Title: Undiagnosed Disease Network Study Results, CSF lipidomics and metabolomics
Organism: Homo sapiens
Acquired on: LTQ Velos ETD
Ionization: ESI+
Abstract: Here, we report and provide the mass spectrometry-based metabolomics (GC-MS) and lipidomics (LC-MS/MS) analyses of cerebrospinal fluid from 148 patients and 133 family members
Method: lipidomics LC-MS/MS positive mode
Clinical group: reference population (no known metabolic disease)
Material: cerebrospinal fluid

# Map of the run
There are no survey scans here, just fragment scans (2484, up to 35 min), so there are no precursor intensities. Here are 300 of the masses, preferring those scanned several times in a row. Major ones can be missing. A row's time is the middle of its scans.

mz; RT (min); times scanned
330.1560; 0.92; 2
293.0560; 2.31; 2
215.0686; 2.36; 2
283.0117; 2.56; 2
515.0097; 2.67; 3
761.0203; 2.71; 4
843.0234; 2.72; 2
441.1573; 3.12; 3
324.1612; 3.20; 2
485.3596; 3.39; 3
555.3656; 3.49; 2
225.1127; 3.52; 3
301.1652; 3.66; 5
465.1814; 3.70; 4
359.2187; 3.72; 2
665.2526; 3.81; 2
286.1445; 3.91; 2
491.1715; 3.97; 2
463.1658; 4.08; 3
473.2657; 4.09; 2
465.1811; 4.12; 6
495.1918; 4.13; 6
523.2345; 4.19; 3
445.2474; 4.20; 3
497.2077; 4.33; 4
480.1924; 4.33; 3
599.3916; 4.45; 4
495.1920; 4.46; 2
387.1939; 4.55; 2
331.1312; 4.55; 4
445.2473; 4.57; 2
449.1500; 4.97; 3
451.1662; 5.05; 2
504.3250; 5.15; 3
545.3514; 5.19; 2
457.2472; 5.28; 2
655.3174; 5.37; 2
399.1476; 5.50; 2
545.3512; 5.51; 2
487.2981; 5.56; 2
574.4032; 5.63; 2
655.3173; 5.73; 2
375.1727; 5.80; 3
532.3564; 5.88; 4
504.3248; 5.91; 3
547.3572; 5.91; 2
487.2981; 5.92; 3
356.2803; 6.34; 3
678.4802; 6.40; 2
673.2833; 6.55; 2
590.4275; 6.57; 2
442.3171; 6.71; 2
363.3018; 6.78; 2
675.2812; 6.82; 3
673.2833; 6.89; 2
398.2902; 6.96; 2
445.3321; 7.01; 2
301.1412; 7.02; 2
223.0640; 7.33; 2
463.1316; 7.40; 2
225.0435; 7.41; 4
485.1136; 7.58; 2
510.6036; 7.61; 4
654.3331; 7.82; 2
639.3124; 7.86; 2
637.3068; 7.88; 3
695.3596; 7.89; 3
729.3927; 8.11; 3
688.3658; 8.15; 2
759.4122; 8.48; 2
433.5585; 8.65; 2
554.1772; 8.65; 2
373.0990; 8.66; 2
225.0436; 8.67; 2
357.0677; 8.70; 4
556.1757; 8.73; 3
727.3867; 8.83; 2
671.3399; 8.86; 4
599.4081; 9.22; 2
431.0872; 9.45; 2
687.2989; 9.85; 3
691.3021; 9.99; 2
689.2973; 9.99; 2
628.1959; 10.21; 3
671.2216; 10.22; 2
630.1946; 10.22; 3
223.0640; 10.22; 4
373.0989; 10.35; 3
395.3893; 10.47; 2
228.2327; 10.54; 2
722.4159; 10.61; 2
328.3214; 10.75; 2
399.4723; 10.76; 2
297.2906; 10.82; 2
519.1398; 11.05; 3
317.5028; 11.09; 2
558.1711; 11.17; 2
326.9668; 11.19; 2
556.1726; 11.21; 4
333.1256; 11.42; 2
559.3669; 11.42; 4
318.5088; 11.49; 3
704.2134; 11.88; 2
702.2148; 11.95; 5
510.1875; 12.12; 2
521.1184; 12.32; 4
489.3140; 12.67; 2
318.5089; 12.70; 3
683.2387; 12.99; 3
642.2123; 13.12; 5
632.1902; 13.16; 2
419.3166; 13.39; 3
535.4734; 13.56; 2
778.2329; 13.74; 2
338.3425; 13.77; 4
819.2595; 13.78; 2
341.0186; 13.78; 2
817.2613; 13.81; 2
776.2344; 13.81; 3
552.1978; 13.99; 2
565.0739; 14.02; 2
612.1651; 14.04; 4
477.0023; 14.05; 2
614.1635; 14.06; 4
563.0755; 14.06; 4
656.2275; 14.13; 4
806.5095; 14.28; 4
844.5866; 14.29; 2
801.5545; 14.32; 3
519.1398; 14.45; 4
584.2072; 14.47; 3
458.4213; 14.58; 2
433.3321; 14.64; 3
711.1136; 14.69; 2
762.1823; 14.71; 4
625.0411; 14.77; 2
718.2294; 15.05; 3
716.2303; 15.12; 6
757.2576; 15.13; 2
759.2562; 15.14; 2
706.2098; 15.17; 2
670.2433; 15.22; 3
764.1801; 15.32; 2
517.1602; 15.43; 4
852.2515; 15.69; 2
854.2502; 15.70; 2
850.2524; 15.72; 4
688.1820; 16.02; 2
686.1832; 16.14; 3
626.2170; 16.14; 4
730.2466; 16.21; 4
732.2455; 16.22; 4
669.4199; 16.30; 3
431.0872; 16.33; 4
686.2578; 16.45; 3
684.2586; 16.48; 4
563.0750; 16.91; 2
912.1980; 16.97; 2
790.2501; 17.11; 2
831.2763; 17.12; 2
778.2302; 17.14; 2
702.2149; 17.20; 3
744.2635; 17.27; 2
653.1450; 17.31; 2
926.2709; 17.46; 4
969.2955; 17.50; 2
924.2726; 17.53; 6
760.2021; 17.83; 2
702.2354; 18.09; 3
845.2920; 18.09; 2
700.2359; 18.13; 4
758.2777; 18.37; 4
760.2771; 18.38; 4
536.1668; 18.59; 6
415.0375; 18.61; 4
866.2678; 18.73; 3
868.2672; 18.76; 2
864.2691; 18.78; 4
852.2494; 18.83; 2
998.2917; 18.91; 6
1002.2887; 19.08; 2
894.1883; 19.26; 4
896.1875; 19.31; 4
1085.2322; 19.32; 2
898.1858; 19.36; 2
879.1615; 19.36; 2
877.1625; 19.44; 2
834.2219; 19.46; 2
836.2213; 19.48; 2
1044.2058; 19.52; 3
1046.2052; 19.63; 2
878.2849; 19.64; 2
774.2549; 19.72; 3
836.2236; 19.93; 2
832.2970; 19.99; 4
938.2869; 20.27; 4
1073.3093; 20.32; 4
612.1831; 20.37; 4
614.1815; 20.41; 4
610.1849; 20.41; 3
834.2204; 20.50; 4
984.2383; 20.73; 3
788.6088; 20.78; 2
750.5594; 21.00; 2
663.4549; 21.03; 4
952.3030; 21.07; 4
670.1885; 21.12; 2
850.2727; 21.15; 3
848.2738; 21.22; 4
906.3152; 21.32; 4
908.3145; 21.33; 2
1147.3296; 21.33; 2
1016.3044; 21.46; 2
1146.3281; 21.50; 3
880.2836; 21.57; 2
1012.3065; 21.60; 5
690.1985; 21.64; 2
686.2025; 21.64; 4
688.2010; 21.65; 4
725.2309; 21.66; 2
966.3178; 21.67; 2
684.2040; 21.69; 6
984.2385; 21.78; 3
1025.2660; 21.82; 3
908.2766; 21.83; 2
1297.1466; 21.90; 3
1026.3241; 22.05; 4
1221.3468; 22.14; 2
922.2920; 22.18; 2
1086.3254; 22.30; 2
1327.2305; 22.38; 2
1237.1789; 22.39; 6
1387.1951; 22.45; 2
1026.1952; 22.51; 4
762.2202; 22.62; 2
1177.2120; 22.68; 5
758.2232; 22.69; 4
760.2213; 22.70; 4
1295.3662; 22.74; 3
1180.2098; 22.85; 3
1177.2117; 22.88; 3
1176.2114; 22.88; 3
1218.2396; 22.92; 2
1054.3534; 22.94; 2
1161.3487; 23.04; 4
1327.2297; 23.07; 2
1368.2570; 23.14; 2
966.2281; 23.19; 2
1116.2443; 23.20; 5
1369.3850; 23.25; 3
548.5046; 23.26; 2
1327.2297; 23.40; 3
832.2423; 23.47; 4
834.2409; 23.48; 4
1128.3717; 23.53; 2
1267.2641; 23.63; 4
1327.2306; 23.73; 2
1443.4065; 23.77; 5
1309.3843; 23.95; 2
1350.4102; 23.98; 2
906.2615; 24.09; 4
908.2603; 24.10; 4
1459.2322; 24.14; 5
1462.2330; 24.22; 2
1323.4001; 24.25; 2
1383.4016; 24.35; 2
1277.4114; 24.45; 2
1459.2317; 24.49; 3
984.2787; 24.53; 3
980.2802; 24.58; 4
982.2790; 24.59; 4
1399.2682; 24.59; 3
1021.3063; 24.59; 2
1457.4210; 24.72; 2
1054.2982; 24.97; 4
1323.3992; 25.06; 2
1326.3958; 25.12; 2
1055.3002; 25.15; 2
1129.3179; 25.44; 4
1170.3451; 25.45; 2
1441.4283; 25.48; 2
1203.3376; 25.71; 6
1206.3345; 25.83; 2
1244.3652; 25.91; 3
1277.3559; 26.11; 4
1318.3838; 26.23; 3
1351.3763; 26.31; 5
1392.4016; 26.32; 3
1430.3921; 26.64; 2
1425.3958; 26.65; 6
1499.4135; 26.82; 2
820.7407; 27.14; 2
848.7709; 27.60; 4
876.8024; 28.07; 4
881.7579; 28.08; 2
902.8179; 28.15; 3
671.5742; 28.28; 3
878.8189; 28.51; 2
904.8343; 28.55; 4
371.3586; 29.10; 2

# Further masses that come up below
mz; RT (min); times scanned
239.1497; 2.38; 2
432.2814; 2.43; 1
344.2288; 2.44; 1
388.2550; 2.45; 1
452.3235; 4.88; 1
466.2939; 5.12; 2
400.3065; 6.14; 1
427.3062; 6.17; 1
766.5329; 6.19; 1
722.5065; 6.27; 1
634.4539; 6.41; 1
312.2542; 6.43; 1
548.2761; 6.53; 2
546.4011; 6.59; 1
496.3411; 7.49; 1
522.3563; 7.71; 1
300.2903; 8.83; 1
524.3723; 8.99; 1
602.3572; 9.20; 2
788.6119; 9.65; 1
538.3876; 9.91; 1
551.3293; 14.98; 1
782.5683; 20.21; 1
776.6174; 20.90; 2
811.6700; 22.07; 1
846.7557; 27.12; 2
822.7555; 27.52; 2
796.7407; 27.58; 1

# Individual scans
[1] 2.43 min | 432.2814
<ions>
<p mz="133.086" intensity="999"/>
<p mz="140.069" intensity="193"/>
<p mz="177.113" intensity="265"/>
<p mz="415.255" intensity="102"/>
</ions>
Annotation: [M+NH4]+ of C18H38O10: Nonaethylene glycol, OCCOCCOCCOCCOCCOCCOCCOCCOCCO. Confidence 0.92. Class: Organooxygen compounds.
Structure candidates for C18H38O10 [M+NH4]+, most likely first: Nonaethylene glycol, OCCOCCOCCOCCOCCOCCOCCOCCOCCO: 92%; none of these: 8%
Annotated peaks: 415.255 C18H39O10+ loss of NH3; 177.113 C8H17O4+ (*CCOCCOCCOCCO); 133.086 C6H13O3+ (*CCOCCOCCO)

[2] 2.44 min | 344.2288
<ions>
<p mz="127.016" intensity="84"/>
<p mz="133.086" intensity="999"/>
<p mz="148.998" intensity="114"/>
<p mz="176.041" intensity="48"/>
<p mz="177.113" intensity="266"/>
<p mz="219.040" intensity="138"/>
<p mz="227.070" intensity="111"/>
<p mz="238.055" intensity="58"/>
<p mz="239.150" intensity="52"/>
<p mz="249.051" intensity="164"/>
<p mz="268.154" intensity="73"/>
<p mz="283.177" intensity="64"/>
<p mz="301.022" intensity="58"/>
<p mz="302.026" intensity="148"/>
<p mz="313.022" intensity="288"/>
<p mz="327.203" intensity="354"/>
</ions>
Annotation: Likely heptaethylene glycol, OCCOCCOCCOCCOCCOCCOCCO (C14H30O8, [M+NH4]+). A better scan would help confirm this. Confidence 0.85.
Structure candidates for C14H30O8 [M+NH4]+, most likely first: heptaethylene glycol, OCCOCCOCCOCCOCCOCCOCCO: 85%; none of these: 15%
Annotated peaks: 327.203 C14H31O8+ loss of NH3; 283.177 C12H27O7+ (*OCCOCCOCCOCCOCCOCCO); 239.150 C10H23O6+ (*OCCOCCOCCOCCOCCO); 177.113 C8H17O4+ (*CCOCCOCCOCCO); 133.086 C6H13O3+ (*CCOCCOCCO)

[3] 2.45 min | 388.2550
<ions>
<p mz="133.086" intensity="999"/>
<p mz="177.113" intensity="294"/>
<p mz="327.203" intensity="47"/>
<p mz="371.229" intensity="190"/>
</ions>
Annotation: [M+NH4]+ of C16H34O9: Octaethylene glycol, OCCOCCOCCOCCOCCOCCOCCOCCO. Confidence 0.92. Class: Organooxygen compounds.
Structure candidates for C16H34O9 [M+NH4]+, most likely first: Octaethylene glycol, OCCOCCOCCOCCOCCOCCOCCOCCO: 92%; none of these: 8%
Annotated peaks: 371.229 C16H35O9+ loss of NH3; 327.203 C14H31O8+ (*OCCOCCOCCOCCOCCOCCOCCO); 177.113 C8H17O4+ (*CCOCCOCCOCCO); 133.086 C6H13O3+ (*CCOCCOCCO)

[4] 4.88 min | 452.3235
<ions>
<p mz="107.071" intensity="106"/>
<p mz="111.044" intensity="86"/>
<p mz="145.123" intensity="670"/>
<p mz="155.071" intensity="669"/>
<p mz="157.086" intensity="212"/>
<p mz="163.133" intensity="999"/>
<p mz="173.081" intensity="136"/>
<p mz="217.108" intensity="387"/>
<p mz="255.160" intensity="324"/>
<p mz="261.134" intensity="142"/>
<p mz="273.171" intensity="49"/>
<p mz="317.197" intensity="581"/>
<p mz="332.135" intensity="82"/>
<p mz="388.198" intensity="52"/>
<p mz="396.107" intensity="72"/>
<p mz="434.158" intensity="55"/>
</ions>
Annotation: Likely Bis[2-(2-butoxyethoxy)ethyl] hexandioate, CCCCOCCOCCOC(=O)CCCCC(=O)OCCOCCOCCCC (C22H42O8, [M+NH4]+). Confidence 0.72.
Structure candidates for C22H42O8 [M+NH4]+, most likely first: Bis[2-(2-butoxyethoxy)ethyl] hexandioate, CCCCOCCOCCOC(=O)CCCCC(=O)OCCOCCOCCCC: 72%; bis[2-[2-(2-methylpropoxy)ethoxy]ethyl] hexanedioate, CC(C)COCCOCCOC(=O)CCCCC(=O)OCCOCCOCC(C)C: 7%; bis[2-(2-butoxyethoxy)ethyl] 3-methylpentanedioate, CCCCOCCOCCOC(=O)CC(C)CC(=O)OCCOCCOCCCC: 3%; none of these: 18%
Annotated peaks: 217.108 C10H17O5+; 173.081 C8H13O4+; 163.133 C8H19O3+ (*OCCOCCOCCCC); 157.086 C8H13O3+; 155.071 C8H11O3+; 145.123 C8H17O2+ (*CCOCCOCCCC); 111.044 C6H7O2+; 107.071 C4H11O3+

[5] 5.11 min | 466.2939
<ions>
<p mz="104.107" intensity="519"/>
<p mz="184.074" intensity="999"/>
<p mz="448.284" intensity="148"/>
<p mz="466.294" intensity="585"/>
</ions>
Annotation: lysophosphatidylcholine; LPC 14:1; C22H44NO7P; [M+H]+.
Annotated peaks: 466.294 precursor; 448.284 C22H43NO6P+ loss of H2O; 184.074 C5H15NO4P+; 104.107 C5H14NO+

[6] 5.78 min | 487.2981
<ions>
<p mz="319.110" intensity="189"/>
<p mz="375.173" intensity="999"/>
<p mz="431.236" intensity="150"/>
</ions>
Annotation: Tentatively CC(C)(C)c1cc2c(c(C(C)(C)C)c1)OP(=O)(O)Oc1c(cc(C(C)(C)C)cc1C(C)(C)C)C2 (C29H43O4P, [M+H]+). Confidence 0.54. Class: Organic phosphoric acids and derivatives.
Structure candidates for C29H43O4P [M+H]+, most likely first: CC(C)(C)c1cc2c(c(C(C)(C)C)c1)OP(=O)(O)Oc1c(cc(C(C)(C)C)cc1C(C)(C)C)C2: 54%; CC(C)(C)c1ccc2c(C(C)(C)C)c1Cc1c(C(C)(C)C)ccc(c1C(C)(C)C)OP(=O)(O)O2: 4%; COP1(=O)Oc2c(cc(C(C)(C)C)cc2C(C)(C)C)-c2cc(C(C)(C)C)cc(C(C)(C)C)c2O1: 4%; CC(C)(C)c1cc2c(c(C(C)(C)C)c1)Cc1c(cc(C(C)(C)C)cc1C(C)(C)C)OP(=O)(O)O2: 4%; none of these: 34%
Annotated peaks: 431.236 C25H36O4P+ loss of C4H8; 375.173 C21H28O4P+; 319.110 C17H20O4P+

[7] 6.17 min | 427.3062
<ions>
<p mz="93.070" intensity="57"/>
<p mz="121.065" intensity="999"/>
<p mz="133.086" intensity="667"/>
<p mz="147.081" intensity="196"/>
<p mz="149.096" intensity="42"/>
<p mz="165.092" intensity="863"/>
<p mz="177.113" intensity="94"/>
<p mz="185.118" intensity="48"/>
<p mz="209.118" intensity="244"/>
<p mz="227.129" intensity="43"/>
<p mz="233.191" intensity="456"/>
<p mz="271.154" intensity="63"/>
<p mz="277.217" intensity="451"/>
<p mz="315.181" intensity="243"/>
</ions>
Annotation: Tentatively CC(C)(C)CC(C)(C)c1ccc(OCCOCCOCCOCCOCCO)cc1 (C24H42O6, [M+H]+). Confidence 0.69. Class: Benzene and substituted derivatives.
Structure candidates for C24H42O6 [M+H]+, most likely first: CC(C)(C)CC(C)(C)c1ccc(OCCOCCOCCOCCOCCO)cc1: 69%; CCCCCC(C)(C)c1ccc(OCCOCCOCCOCCOCCO)cc1: 4%; none of these: 27%
Annotated peaks: 315.181 C16H27O6+; 277.217 C18H29O2+; 271.154 C14H23O5+; 233.191 C16H25O+; 227.129 C12H19O4+; 209.118 C12H17O3+; 185.118 C10H17O3+; 165.092 C10H13O2+; 149.096 C10H13O+; 147.081 C10H11O+; 121.065 C8H9O+; 93.070 C7H9+

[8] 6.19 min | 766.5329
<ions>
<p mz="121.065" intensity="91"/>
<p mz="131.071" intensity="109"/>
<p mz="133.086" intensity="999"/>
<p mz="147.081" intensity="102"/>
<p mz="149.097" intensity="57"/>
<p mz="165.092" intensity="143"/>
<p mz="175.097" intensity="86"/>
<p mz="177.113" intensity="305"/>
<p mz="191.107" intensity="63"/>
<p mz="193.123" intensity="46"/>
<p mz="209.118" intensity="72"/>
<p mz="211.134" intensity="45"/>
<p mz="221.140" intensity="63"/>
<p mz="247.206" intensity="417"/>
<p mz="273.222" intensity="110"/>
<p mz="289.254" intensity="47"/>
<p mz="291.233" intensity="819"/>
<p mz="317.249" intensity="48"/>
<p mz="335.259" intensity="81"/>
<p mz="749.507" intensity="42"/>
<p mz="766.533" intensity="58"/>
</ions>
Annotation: [M+NH4]+ of C39H72O13; a weak lead is CCCCCCCCCc1ccc(OCCOCCOCCOCCOCCOCCOCCOCCOCCOCCOCCOCCO)cc1 or something close to it. Confidence 0.53. Class: Phenol ethers.
Structure candidates for C39H72O13 [M+NH4]+, most likely first: CCCCCCCCCc1ccc(OCCOCCOCCOCCOCCOCCOCCOCCOCCOCCOCCOCCO)cc1: 36%; CCC(C)CCC(CC)c1ccc(OCCOCCOCCOCCOCCOCCOCCOCCOCCOCCOCCOCCO)cc1: 4%; CCCCCCC(C)(C)c1ccc(OCCOCCOCCOCCOCCOCCOCCOCCOCCOCCOCCOCCO)cc1: 3%; none of these: 57%
Annotated peaks: 766.533 precursor; 749.507 C39H73O13+ loss of NH3; 335.259 C21H35O3+; 317.249 C21H33O2+; 291.233 C19H31O2+; 289.254 C20H33O+; 273.222 C19H29O+; 247.206 C17H27O+; 221.140 C10H21O5+; 211.134 C12H19O3+; 209.118 C12H17O3+; 193.123 C12H17O2+; 191.107 C12H15O2+; 177.113 C8H17O4+; 175.097 C8H15O4+; 165.092 C10H13O2+; 149.097 C10H13O+; 147.081 C10H11O+; 133.086 C6H13O3+; 131.071 C6H11O3+; 121.065 C8H9O+

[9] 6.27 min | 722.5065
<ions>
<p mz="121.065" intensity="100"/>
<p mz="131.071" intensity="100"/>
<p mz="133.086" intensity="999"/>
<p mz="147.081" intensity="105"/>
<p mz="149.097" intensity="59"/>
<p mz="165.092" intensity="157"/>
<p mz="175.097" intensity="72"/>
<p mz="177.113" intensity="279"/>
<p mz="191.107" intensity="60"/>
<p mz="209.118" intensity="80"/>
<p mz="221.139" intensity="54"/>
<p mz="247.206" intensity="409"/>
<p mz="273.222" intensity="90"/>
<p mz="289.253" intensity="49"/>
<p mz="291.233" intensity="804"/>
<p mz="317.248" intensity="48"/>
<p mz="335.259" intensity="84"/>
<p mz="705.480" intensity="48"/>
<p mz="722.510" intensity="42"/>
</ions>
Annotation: [M+NH4]+ of C37H68O12; a weak lead is CCCCCCCCCc1ccc(OCCOCCOCCOCCOCCOCCOCCOCCOCCOCCOCCO)cc1 or something close to it. Confidence 0.53. Class: Phenol ethers.
Structure candidates for C37H68O12 [M+NH4]+, most likely first: CCCCCCCCCc1ccc(OCCOCCOCCOCCOCCOCCOCCOCCOCCOCCOCCO)cc1: 39%; CCCCCCC(C)(C)c1ccc(OCCOCCOCCOCCOCCOCCOCCOCCOCCOCCOCCO)cc1: 5%; CCC(C)CCC(CC)c1ccc(OCCOCCOCCOCCOCCOCCOCCOCCOCCOCCOCCO)cc1: 5%; CCCCCC(C)(CC)c1ccc(OCCOCCOCCOCCOCCOCCOCCOCCOCCOCCOCCO)cc1: 4%; none of these: 47%
Annotated peaks: 722.510 precursor; 705.480 C37H69O12+ loss of NH3; 335.259 C21H35O3+; 317.248 C21H33O2+; 291.233 C19H31O2+; 289.253 C20H33O+; 273.222 C19H29O+; 247.206 C17H27O+; 221.139 C10H21O5+; 209.118 C12H17O3+; 191.107 C12H15O2+; 177.113 C8H17O4+; 175.097 C8H15O4+; 165.092 C10H13O2+; 149.097 C10H13O+; 147.081 C10H11O+; 133.086 C6H13O3+; 131.071 C6H11O3+; 121.065 C8H9O+

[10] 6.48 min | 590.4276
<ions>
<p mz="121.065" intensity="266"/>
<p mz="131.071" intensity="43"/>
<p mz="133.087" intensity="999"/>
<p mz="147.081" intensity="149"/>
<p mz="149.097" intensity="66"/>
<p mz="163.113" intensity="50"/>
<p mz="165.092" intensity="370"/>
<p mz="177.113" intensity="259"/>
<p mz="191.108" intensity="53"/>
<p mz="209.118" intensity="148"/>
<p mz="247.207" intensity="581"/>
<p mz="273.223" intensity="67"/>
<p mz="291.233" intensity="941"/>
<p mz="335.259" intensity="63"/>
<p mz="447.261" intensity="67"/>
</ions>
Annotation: [M+NH4]+ of C31H56O9; a weak lead is CCCCCCCCCc1ccc(OCCOCCOCCOCCOCCOCCOCCOCCO)cc1 or something close to it. Confidence 0.52.
Structure candidates for C31H56O9 [M+NH4]+, most likely first: CCCCCCCCCc1ccc(OCCOCCOCCOCCOCCOCCOCCOCCO)cc1: 32%; CCCCCCC(C)(C)c1ccc(OCCOCCOCCOCCOCCOCCOCCOCCO)cc1: 6%; CCC(C)CCC(CC)c1ccc(OCCOCCOCCOCCOCCOCCOCCOCCO)cc1: 4%; CCCCC(CCCC)c1ccc(OCCOCCOCCOCCOCCOCCOCCOCCO)cc1: 4%; CCCCCC(C)(CC)c1ccc(OCCOCCOCCOCCOCCOCCOCCOCCO)cc1: 3%; none of these: 51%
Annotated peaks: 447.261 C22H39O9+; 291.233 C19H31O2+; 273.223 C19H29O+; 247.207 C17H27O+; 209.118 C12H17O3+; 191.108 C12H15O2+; 165.092 C10H13O2+; 163.113 C11H15O+; 149.097 C10H13O+; 147.081 C10H11O+; 131.071 C6H11O3+; 121.065 C8H9O+

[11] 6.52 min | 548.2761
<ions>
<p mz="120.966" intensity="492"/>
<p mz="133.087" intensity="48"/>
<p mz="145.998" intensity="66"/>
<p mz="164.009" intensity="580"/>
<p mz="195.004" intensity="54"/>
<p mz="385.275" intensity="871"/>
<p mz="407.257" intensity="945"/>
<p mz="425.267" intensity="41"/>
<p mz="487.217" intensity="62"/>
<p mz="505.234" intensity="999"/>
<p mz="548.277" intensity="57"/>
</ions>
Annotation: A weak lead: LPE 22:6, C27H44NO7P, [M+Na]+. Confidence 0.66.
Annotated peaks: 548.277 precursor; 505.234 C25H39NaO7P+ loss of C2H5N; 385.275 C25H37O3+; 195.004 C3H9NaO6P+; 164.009 C2H8NNaO4P+; 145.998 C2H6NNaO3P+

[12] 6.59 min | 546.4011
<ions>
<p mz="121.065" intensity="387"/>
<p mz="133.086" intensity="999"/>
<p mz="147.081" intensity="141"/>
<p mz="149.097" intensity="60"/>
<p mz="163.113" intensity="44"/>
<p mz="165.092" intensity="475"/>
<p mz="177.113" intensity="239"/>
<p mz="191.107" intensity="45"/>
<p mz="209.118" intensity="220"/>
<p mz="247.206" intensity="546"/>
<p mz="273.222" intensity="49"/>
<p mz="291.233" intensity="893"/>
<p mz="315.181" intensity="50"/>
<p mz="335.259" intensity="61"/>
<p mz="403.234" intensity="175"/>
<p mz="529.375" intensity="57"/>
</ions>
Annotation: [M+NH4]+ of C29H52O8; a weak lead is CCCCCCCCCc1ccc(OCCOCCOCCOCCOCCOCCOCCO)cc1 or something close to it. Confidence 0.51.
Structure candidates for C29H52O8 [M+NH4]+, most likely first: CCCCCCCCCc1ccc(OCCOCCOCCOCCOCCOCCOCCO)cc1: 21%; CCCCCCC(C)(C)c1ccc(OCCOCCOCCOCCOCCOCCOCCO)cc1: 17%; none of these: 62%
Annotated peaks: 529.375 C29H53O8+ loss of NH3; 403.234 C20H35O8+; 315.181 C16H27O6+; 291.233 C19H31O2+; 273.222 C19H29O+; 247.206 C17H27O+; 209.118 C12H17O3+; 191.107 C12H15O2+; 165.092 C10H13O2+; 163.113 C11H15O+; 149.097 C10H13O+; 147.081 C10H11O+; 121.065 C8H9O+

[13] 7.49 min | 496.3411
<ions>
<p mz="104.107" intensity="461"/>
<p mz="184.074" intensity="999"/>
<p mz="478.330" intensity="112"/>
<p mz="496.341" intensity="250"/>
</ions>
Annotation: lysophosphatidylcholine; LPC 16:0; C24H50NO7P; [M+H]+.
Annotated peaks: 496.341 precursor; 478.330 C24H49NO6P+ loss of H2O; 184.074 C5H15NO4P+; 104.107 C5H14NO+

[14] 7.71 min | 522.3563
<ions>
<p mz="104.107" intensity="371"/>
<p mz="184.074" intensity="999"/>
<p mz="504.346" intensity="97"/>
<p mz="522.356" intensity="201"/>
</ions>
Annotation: lysophosphatidylcholine; LPC 18:1; C26H52NO7P; [M+H]+.
Annotated peaks: 522.356 precursor; 504.346 C26H51NO6P+ loss of H2O; 184.074 C5H15NO4P+; 104.107 C5H14NO+

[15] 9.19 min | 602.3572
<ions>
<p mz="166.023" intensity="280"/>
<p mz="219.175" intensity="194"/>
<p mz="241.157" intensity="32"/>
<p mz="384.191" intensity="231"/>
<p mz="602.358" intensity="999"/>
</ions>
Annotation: Likely Cn1c(=O)n(Cc2cc(C(C)(C)C)c(O)c(C(C)(C)C)c2)c(=O)n(Cc2cc(C(C)(C)C)c(O)c(C(C)(C)C)c2)c1=O (C34H49N3O5, [M+Na]+). Confidence 0.77. Class: Benzene and substituted derivatives.
Structure candidates for C34H49N3O5 [M+Na]+, most likely first: Cn1c(=O)n(Cc2cc(C(C)(C)C)c(O)c(C(C)(C)C)c2)c(=O)n(Cc2cc(C(C)(C)C)c(O)c(C(C)(C)C)c2)c1=O: 77%; none of these: 23%
Annotated peaks: 602.358 precursor; 384.191 C19H27N3NaO4+; 241.157 C15H22NaO+; 219.175 C15H23O+ (*Cc1cc(C(C)(C)C)c(O)c(C(C)(C)C)c1); 166.023 C4H5N3NaO3+

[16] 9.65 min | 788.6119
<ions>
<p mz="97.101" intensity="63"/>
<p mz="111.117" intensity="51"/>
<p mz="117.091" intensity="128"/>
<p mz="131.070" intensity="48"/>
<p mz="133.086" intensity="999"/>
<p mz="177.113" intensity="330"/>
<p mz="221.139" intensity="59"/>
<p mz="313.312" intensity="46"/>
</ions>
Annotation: [M+NH4]+ of C40H82O13; a weak lead is CCCCCCCCCCCCCCCCOCCOCCOCCOCCOCCOCCOCCOCCOCCOCCOCCOCCO or something close to it. Confidence 0.58. Class: Organooxygen compounds.
Annotated peaks: 313.312 C20H41O2+; 221.139 C10H21O5+; 177.113 C8H17O4+; 133.086 C6H13O3+; 131.070 C6H11O3+; 117.091 C6H13O2+; 111.117 C8H15+; 97.101 C7H13+

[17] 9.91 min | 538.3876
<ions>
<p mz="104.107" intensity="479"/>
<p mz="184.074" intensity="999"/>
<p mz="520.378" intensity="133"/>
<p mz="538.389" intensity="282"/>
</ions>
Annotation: Fragments are those of a lysophosphatidylcholine. Mass fits LPC 19:0, C27H56NO7P, as [M+H]+. The spectrum gives chain length, not branching or attachment site.
Annotated peaks: 538.389 precursor; 520.378 C27H55NO6P+ loss of H2O; 184.074 C5H15NO4P+; 104.107 C5H14NO+

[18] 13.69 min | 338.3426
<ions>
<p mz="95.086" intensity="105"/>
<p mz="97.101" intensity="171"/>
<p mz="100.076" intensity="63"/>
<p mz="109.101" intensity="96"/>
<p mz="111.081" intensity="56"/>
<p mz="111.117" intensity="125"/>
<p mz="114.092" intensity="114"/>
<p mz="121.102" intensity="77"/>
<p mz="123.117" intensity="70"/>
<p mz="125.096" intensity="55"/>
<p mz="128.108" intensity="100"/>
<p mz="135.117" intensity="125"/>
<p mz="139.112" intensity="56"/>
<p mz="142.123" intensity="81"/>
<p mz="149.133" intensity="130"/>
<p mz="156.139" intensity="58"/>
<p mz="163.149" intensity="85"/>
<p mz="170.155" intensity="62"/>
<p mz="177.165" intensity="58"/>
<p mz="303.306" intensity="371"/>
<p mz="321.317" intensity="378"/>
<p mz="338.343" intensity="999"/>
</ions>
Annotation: C22H43NO, seen as [M+H]+: FA 22:1 amide. Class: fatty acid amide.
Annotated peaks: 338.343 precursor; 321.317 C22H41O+ loss of NH3; 303.306 C22H39+ loss of H2O + NH3; 177.165 C13H21+; 170.155 C10H20NO+; 163.149 C12H19+; 156.139 C9H18NO+; 149.133 C11H17+; 142.123 C8H16NO+; 139.112 C9H15O+; 135.117 C10H15+; 128.108 C7H14NO+; 123.117 C9H15+; 121.102 C9H13+; 114.092 C6H12NO+; 111.117 C8H15+; 109.101 C8H13+; 97.101 C7H13+

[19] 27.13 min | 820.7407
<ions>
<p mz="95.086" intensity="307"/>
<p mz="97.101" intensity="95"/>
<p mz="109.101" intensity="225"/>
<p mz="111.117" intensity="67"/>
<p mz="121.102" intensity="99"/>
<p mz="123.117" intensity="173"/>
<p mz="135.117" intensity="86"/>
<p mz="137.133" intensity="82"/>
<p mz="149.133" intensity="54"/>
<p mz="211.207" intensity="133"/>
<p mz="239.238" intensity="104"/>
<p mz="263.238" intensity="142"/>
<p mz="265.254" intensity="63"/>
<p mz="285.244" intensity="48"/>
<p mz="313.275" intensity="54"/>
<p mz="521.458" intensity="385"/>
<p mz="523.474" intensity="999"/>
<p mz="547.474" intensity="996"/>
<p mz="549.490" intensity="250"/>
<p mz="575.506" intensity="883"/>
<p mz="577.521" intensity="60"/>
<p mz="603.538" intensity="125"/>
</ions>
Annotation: Lipid: TG 48:2 (C51H94O6, [M+NH4]+). Sum composition; the individual chains are not resolved.
Annotated peaks: 603.538 C39H71O4+; 577.521 C37H69O4+; 575.506 C37H67O4+; 549.490 C35H65O4+; 547.474 C35H63O4+; 523.474 C33H63O4+; 521.458 C33H61O4+; 313.275 C19H37O3+; 285.244 C17H33O3+; 265.254 C18H33O+; 263.238 C18H31O+; 239.238 C16H31O+; 211.207 C14H27O+; 149.133 C11H17+; 137.133 C10H17+; 135.117 C10H15+; 123.117 C9H15+; 121.102 C9H13+; 111.117 C8H15+; 109.101 C8H13+; 97.101 C7H13+; 95.086 C7H11+

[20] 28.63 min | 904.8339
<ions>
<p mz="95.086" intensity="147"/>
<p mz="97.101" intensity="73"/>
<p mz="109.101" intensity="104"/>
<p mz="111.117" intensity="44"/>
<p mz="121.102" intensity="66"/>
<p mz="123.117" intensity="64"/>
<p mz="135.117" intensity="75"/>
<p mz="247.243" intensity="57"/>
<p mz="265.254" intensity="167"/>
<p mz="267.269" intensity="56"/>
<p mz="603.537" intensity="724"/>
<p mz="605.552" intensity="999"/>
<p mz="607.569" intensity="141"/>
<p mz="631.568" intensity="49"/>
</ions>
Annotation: Level 3: TG 54:2 | C57H106O6 | [M+NH4]+.
Annotated peaks: 631.568 C41H75O4+; 607.569 C39H75O4+; 605.552 C39H73O4+; 603.537 C39H71O4+; 267.269 C18H35O+; 265.254 C18H33O+; 247.243 C18H31+; 135.117 C10H15+; 123.117 C9H15+; 121.102 C9H13+; 111.117 C8H15+; 109.101 C8H13+; 97.101 C7H13+; 95.086 C7H11+

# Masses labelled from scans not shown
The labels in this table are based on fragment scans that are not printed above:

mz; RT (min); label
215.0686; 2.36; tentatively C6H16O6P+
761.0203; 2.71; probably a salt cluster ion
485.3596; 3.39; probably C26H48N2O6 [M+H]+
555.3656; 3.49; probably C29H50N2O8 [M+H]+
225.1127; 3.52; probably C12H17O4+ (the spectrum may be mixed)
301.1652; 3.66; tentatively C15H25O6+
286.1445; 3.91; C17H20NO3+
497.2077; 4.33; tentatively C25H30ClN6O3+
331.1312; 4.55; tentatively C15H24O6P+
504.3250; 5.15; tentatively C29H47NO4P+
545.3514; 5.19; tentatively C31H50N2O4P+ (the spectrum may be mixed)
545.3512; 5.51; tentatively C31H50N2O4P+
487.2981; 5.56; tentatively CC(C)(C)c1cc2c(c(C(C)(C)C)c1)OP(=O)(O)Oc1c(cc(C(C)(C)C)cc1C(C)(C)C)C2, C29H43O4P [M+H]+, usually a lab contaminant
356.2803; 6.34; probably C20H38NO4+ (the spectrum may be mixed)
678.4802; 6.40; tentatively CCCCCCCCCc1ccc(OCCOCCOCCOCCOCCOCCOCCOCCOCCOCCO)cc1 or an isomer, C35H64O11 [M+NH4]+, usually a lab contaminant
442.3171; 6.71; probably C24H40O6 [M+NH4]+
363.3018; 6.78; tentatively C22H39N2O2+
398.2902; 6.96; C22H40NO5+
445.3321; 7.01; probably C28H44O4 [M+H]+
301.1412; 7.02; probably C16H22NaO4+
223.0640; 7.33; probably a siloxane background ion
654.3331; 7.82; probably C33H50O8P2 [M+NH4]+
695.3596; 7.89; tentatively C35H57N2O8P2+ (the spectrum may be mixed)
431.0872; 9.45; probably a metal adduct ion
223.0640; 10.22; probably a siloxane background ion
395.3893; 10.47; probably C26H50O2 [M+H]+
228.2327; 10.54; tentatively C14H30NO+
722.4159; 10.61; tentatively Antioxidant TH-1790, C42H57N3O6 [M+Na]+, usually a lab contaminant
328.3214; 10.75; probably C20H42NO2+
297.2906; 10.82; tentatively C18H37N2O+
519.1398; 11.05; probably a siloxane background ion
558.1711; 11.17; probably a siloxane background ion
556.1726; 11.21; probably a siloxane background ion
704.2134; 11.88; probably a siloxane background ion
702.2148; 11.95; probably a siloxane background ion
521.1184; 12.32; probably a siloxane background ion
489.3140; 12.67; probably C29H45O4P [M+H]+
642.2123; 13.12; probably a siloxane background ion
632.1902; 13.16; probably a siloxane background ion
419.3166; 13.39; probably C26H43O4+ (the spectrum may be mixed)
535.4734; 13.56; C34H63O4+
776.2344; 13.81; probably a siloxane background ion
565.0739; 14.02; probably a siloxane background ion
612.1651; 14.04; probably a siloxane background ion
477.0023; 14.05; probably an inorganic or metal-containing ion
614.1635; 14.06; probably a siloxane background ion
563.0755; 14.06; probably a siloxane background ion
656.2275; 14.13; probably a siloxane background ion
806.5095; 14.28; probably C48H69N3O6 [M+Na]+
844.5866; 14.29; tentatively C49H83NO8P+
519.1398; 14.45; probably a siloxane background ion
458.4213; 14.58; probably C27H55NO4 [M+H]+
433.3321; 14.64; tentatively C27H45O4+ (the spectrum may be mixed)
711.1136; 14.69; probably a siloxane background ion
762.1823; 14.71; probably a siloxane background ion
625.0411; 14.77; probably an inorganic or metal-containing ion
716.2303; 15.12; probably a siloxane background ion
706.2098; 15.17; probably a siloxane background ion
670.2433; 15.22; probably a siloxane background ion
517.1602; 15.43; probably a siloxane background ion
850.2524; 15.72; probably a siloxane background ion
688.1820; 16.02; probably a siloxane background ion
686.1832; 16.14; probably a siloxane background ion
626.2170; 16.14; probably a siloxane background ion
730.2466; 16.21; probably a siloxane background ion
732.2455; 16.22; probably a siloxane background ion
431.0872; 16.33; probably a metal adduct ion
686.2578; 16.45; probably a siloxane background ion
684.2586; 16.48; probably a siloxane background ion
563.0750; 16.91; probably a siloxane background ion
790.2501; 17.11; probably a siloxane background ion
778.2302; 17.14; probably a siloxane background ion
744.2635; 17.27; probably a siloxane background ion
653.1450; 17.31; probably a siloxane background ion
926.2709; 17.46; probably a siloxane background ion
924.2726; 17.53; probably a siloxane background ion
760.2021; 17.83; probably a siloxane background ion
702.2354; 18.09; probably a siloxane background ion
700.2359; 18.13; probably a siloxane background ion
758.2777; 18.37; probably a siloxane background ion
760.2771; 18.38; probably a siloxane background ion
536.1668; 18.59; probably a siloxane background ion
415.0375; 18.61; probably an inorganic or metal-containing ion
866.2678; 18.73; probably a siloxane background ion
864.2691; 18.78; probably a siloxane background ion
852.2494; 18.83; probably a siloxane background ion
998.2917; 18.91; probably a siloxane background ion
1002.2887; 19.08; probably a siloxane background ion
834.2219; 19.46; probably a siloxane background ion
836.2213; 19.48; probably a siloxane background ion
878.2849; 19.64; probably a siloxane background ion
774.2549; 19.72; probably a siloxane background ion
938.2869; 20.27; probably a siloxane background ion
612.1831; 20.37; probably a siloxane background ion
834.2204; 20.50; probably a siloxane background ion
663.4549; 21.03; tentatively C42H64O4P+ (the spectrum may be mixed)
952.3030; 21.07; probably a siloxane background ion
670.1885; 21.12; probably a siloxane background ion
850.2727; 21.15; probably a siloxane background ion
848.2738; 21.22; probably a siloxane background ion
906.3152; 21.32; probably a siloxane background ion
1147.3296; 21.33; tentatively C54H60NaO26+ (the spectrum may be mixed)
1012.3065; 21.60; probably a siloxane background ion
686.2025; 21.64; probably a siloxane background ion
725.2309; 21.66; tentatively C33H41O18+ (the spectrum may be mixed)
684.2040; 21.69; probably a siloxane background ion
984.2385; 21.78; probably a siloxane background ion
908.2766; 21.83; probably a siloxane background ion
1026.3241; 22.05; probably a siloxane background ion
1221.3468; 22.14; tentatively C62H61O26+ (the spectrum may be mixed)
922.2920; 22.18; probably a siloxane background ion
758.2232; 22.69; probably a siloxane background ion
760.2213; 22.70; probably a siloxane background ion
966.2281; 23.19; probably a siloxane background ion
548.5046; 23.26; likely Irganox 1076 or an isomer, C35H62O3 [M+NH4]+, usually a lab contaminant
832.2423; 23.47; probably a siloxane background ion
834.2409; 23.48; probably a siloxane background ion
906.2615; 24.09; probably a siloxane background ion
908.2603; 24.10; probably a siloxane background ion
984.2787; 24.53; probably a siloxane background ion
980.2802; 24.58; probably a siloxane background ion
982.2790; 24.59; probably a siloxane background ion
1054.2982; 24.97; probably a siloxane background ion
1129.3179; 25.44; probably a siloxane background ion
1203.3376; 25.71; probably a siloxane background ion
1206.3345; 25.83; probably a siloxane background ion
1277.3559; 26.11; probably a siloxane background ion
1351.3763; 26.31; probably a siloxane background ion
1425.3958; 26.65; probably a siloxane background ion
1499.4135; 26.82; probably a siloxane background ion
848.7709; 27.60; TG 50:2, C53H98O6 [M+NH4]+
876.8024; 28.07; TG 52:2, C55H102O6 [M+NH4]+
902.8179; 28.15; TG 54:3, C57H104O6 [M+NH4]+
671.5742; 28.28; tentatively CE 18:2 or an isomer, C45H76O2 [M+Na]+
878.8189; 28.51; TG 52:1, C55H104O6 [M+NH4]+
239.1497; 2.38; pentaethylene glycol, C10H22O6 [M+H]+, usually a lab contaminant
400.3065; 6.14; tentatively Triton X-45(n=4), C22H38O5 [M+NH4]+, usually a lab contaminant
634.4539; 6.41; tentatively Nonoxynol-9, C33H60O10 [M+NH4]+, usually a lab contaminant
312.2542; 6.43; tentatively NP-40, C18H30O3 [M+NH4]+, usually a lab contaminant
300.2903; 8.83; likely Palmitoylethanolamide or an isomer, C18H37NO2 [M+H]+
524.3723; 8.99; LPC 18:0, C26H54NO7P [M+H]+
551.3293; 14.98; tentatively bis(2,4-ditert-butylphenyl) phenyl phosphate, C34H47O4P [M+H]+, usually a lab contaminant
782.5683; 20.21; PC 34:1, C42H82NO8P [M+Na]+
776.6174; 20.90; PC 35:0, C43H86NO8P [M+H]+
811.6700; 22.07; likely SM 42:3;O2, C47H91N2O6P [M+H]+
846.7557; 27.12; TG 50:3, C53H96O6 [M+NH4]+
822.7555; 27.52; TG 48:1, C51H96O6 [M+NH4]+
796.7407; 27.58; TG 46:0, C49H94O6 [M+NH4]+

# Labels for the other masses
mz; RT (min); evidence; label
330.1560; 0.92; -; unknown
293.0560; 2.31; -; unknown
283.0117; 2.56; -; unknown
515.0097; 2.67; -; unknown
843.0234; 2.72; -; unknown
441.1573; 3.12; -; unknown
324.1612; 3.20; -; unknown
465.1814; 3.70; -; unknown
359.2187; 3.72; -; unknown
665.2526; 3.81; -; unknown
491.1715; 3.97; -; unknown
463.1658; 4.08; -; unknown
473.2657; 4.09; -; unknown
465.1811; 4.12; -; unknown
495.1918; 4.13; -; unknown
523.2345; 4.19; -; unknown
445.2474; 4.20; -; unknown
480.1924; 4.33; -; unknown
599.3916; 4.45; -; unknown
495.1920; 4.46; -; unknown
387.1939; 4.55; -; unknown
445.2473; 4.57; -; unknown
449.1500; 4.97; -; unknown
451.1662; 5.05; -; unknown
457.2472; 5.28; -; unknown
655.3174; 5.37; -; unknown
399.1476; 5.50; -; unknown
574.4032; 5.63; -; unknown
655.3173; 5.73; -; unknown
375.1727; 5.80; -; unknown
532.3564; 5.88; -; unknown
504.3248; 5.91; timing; probably [M+NH4]+ of the molecule that gives 487.2981 (C29H43O4P), usually a lab contaminant
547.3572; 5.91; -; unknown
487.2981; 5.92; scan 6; tentatively CC(C)(C)c1cc2c(c(C(C)(C)C)c1)OP(=O)(O)Oc1c(cc(C(C)(C)C)cc1C(C)(C)C)C2, C29H43O4P [M+H]+, usually a lab contaminant
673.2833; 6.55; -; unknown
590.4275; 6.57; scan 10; tentatively CCCCCCCCCc1ccc(OCCOCCOCCOCCOCCOCCOCCOCCO)cc1 or an isomer, C31H56O9 [M+NH4]+, usually a lab contaminant
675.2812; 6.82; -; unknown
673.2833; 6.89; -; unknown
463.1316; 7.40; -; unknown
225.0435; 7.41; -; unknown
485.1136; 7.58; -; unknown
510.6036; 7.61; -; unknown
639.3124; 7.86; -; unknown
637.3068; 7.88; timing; probably [M+H]+ of the molecule that gives 654.3331 (C33H50O8P2)
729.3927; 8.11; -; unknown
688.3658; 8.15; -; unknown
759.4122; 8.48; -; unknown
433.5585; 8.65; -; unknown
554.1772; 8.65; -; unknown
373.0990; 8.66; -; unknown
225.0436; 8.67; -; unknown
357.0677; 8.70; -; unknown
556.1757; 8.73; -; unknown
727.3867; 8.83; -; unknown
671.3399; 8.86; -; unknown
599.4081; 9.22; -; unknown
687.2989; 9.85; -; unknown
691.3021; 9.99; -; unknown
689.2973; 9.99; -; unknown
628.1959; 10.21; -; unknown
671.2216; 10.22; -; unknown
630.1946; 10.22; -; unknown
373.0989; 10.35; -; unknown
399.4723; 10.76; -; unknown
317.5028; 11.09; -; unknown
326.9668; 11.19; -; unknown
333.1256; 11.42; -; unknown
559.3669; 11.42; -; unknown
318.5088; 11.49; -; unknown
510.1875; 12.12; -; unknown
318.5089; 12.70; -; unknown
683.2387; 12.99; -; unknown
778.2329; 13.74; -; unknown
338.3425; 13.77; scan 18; putatively FA 22:1 amide, C22H43NO [M+H]+, usually a lab contaminant
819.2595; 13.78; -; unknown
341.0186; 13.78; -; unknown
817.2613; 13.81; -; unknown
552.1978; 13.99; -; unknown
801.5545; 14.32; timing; probably [M+NH4]+ of the molecule that gives 806.5095 (C48H69N3O6)
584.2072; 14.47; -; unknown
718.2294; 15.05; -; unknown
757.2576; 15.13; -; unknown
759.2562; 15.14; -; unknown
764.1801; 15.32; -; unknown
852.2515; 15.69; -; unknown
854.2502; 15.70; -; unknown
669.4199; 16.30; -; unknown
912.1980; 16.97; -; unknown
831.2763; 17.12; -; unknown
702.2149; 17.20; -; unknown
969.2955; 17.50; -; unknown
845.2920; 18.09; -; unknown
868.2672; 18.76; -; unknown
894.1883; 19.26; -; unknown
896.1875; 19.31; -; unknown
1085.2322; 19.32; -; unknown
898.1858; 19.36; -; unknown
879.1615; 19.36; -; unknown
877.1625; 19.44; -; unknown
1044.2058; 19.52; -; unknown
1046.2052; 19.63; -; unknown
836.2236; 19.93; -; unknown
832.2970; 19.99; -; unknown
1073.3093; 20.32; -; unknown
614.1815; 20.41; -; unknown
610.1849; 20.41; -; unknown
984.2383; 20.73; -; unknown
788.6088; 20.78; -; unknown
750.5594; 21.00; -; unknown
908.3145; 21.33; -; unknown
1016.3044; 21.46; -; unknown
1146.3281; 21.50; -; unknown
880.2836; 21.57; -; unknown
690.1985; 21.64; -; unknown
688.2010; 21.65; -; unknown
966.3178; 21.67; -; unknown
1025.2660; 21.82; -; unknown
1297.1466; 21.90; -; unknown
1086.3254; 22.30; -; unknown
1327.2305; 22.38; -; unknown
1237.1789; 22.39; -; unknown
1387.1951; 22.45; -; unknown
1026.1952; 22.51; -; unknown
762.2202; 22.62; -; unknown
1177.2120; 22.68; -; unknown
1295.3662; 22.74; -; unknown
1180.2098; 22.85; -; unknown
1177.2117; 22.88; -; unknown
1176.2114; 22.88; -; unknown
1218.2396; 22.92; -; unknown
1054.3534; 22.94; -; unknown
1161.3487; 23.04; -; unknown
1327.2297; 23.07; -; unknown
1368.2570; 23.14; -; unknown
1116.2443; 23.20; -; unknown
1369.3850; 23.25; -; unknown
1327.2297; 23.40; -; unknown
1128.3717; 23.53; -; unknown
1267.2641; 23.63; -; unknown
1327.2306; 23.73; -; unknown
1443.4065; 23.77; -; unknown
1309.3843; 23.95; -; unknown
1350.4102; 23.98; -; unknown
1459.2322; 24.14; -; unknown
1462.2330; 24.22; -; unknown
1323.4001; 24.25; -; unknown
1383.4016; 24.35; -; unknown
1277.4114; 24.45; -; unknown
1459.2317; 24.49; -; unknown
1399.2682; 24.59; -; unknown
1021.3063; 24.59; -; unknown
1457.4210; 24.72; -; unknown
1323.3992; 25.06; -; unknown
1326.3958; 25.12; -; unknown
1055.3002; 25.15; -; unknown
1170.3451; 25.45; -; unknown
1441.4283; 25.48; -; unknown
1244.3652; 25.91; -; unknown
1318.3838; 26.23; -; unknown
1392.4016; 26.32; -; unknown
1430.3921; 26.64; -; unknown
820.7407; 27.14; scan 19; TG 48:2, C51H94O6 [M+NH4]+
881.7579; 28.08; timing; probably [M+Na]+ of the molecule that gives 876.8024 (TG 52:2)
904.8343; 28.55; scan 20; TG 54:2, C57H106O6 [M+NH4]+
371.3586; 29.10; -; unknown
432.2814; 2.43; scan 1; Nonaethylene glycol, C18H38O10 [M+NH4]+, usually a lab contaminant
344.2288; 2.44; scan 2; likely heptaethylene glycol, C14H30O8 [M+NH4]+, usually a lab contaminant
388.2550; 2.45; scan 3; Octaethylene glycol, C16H34O9 [M+NH4]+, usually a lab contaminant
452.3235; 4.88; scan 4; likely Bis[2-(2-butoxyethoxy)ethyl] hexandioate, C22H42O8 [M+NH4]+, usually a lab contaminant
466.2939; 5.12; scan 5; LPC 14:1, C22H44NO7P [M+H]+
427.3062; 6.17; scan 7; tentatively CC(C)(C)CC(C)(C)c1ccc(OCCOCCOCCOCCOCCO)cc1, C24H42O6 [M+H]+, usually a lab contaminant
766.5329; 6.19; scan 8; tentatively CCCCCCCCCc1ccc(OCCOCCOCCOCCOCCOCCOCCOCCOCCOCCOCCOCCO)cc1 or an isomer, C39H72O13 [M+NH4]+, usually a lab contaminant
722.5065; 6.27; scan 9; tentatively CCCCCCCCCc1ccc(OCCOCCOCCOCCOCCOCCOCCOCCOCCOCCOCCO)cc1 or an isomer, C37H68O12 [M+NH4]+, usually a lab contaminant
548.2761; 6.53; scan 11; tentatively LPE 22:6, C27H44NO7P [M+Na]+
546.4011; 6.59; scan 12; tentatively CCCCCCCCCc1ccc(OCCOCCOCCOCCOCCOCCOCCO)cc1 or an isomer, C29H52O8 [M+NH4]+, usually a lab contaminant
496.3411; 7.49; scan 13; LPC 16:0, C24H50NO7P [M+H]+
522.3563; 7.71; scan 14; LPC 18:1, C26H52NO7P [M+H]+
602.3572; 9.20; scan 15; likely Cn1c(=O)n(Cc2cc(C(C)(C)C)c(O)c(C(C)(C)C)c2)c(=O)n(Cc2cc(C(C)(C)C)c(O)c(C(C)(C)C)c2)c1=O, C34H49N3O5 [M+Na]+, usually a lab contaminant
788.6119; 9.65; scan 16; tentatively CCCCCCCCCCCCCCCCOCCOCCOCCOCCOCCOCCOCCOCCOCCOCCOCCOCCO or an isomer, C40H82O13 [M+NH4]+, usually a lab contaminant
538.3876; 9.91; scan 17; LPC 19:0, C27H56NO7P [M+H]+

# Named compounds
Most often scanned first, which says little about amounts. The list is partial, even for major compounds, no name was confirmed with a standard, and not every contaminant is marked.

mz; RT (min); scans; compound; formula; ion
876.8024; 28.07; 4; TG 52:2; C55H102O6; [M+NH4]+
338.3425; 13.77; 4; putatively FA 22:1 amide, usually a lab contaminant; C22H43NO; [M+H]+
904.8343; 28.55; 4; TG 54:2; C57H106O6; [M+NH4]+
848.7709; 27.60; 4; TG 50:2; C53H98O6; [M+NH4]+
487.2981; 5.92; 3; tentatively CC(C)(C)c1cc2c(c(C(C)(C)C)c1)OP(=O)(O)Oc1c(cc(C(C)(C)C)cc1C(C)(C)C)C2, usually a lab contaminant; C29H43O4P; [M+H]+
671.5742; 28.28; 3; tentatively CE 18:2 or an isomer; C45H76O2; [M+Na]+
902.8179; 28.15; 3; TG 54:3; C57H104O6; [M+NH4]+
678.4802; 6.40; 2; tentatively CCCCCCCCCc1ccc(OCCOCCOCCOCCOCCOCCOCCOCCOCCOCCO)cc1 or an isomer, usually a lab contaminant; C35H64O11; [M+NH4]+
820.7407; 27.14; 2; TG 48:2; C51H94O6; [M+NH4]+
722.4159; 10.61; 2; tentatively Antioxidant TH-1790, usually a lab contaminant; C42H57N3O6; [M+Na]+
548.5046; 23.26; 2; likely Irganox 1076 or an isomer, usually a lab contaminant; C35H62O3; [M+NH4]+
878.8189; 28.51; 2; TG 52:1; C55H104O6; [M+NH4]+
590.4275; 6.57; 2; tentatively CCCCCCCCCc1ccc(OCCOCCOCCOCCOCCOCCOCCOCCO)cc1 or an isomer, usually a lab contaminant; C31H56O9; [M+NH4]+
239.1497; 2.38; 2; pentaethylene glycol, usually a lab contaminant; C10H22O6; [M+H]+
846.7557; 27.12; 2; TG 50:3; C53H96O6; [M+NH4]+
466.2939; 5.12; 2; LPC 14:1; C22H44NO7P; [M+H]+
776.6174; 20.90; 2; PC 35:0; C43H86NO8P; [M+H]+
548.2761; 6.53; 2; tentatively LPE 22:6; C27H44NO7P; [M+Na]+
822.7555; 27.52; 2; TG 48:1; C51H96O6; [M+NH4]+
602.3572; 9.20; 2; likely Cn1c(=O)n(Cc2cc(C(C)(C)C)c(O)c(C(C)(C)C)c2)c(=O)n(Cc2cc(C(C)(C)C)c(O)c(C(C)(C)C)c2)c1=O, usually a lab contaminant; C34H49N3O5; [M+Na]+
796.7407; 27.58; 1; TG 46:0; C49H94O6; [M+NH4]+
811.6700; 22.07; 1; likely SM 42:3;O2; C47H91N2O6P; [M+H]+
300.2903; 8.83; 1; likely Palmitoylethanolamide or an isomer; C18H37NO2; [M+H]+
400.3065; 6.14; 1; tentatively Triton X-45(n=4), usually a lab contaminant; C22H38O5; [M+NH4]+
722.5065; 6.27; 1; tentatively CCCCCCCCCc1ccc(OCCOCCOCCOCCOCCOCCOCCOCCOCCOCCOCCO)cc1 or an isomer, usually a lab contaminant; C37H68O12; [M+NH4]+
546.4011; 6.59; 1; tentatively CCCCCCCCCc1ccc(OCCOCCOCCOCCOCCOCCOCCO)cc1 or an isomer, usually a lab contaminant; C29H52O8; [M+NH4]+
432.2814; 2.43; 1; Nonaethylene glycol, usually a lab contaminant; C18H38O10; [M+NH4]+
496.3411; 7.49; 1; LPC 16:0; C24H50NO7P; [M+H]+
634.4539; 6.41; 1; tentatively Nonoxynol-9, usually a lab contaminant; C33H60O10; [M+NH4]+
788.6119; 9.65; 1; tentatively CCCCCCCCCCCCCCCCOCCOCCOCCOCCOCCOCCOCCOCCOCCOCCOCCOCCO or an isomer, usually a lab contaminant; C40H82O13; [M+NH4]+
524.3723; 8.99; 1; LPC 18:0; C26H54NO7P; [M+H]+
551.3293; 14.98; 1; tentatively bis(2,4-ditert-butylphenyl) phenyl phosphate, usually a lab contaminant; C34H47O4P; [M+H]+
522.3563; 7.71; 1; LPC 18:1; C26H52NO7P; [M+H]+
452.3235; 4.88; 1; likely Bis[2-(2-butoxyethoxy)ethyl] hexandioate, usually a lab contaminant; C22H42O8; [M+NH4]+
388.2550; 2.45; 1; Octaethylene glycol, usually a lab contaminant; C16H34O9; [M+NH4]+
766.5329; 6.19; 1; tentatively CCCCCCCCCc1ccc(OCCOCCOCCOCCOCCOCCOCCOCCOCCOCCOCCOCCO)cc1 or an isomer, usually a lab contaminant; C39H72O13; [M+NH4]+
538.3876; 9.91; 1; LPC 19:0; C27H56NO7P; [M+H]+
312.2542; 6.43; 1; tentatively NP-40, usually a lab contaminant; C18H30O3; [M+NH4]+
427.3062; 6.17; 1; tentatively CC(C)(C)CC(C)(C)c1ccc(OCCOCCOCCOCCOCCO)cc1, usually a lab contaminant; C24H42O6; [M+H]+
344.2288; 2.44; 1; likely heptaethylene glycol, usually a lab contaminant; C14H30O8; [M+NH4]+
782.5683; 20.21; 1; PC 34:1; C42H82NO8P; [M+Na]+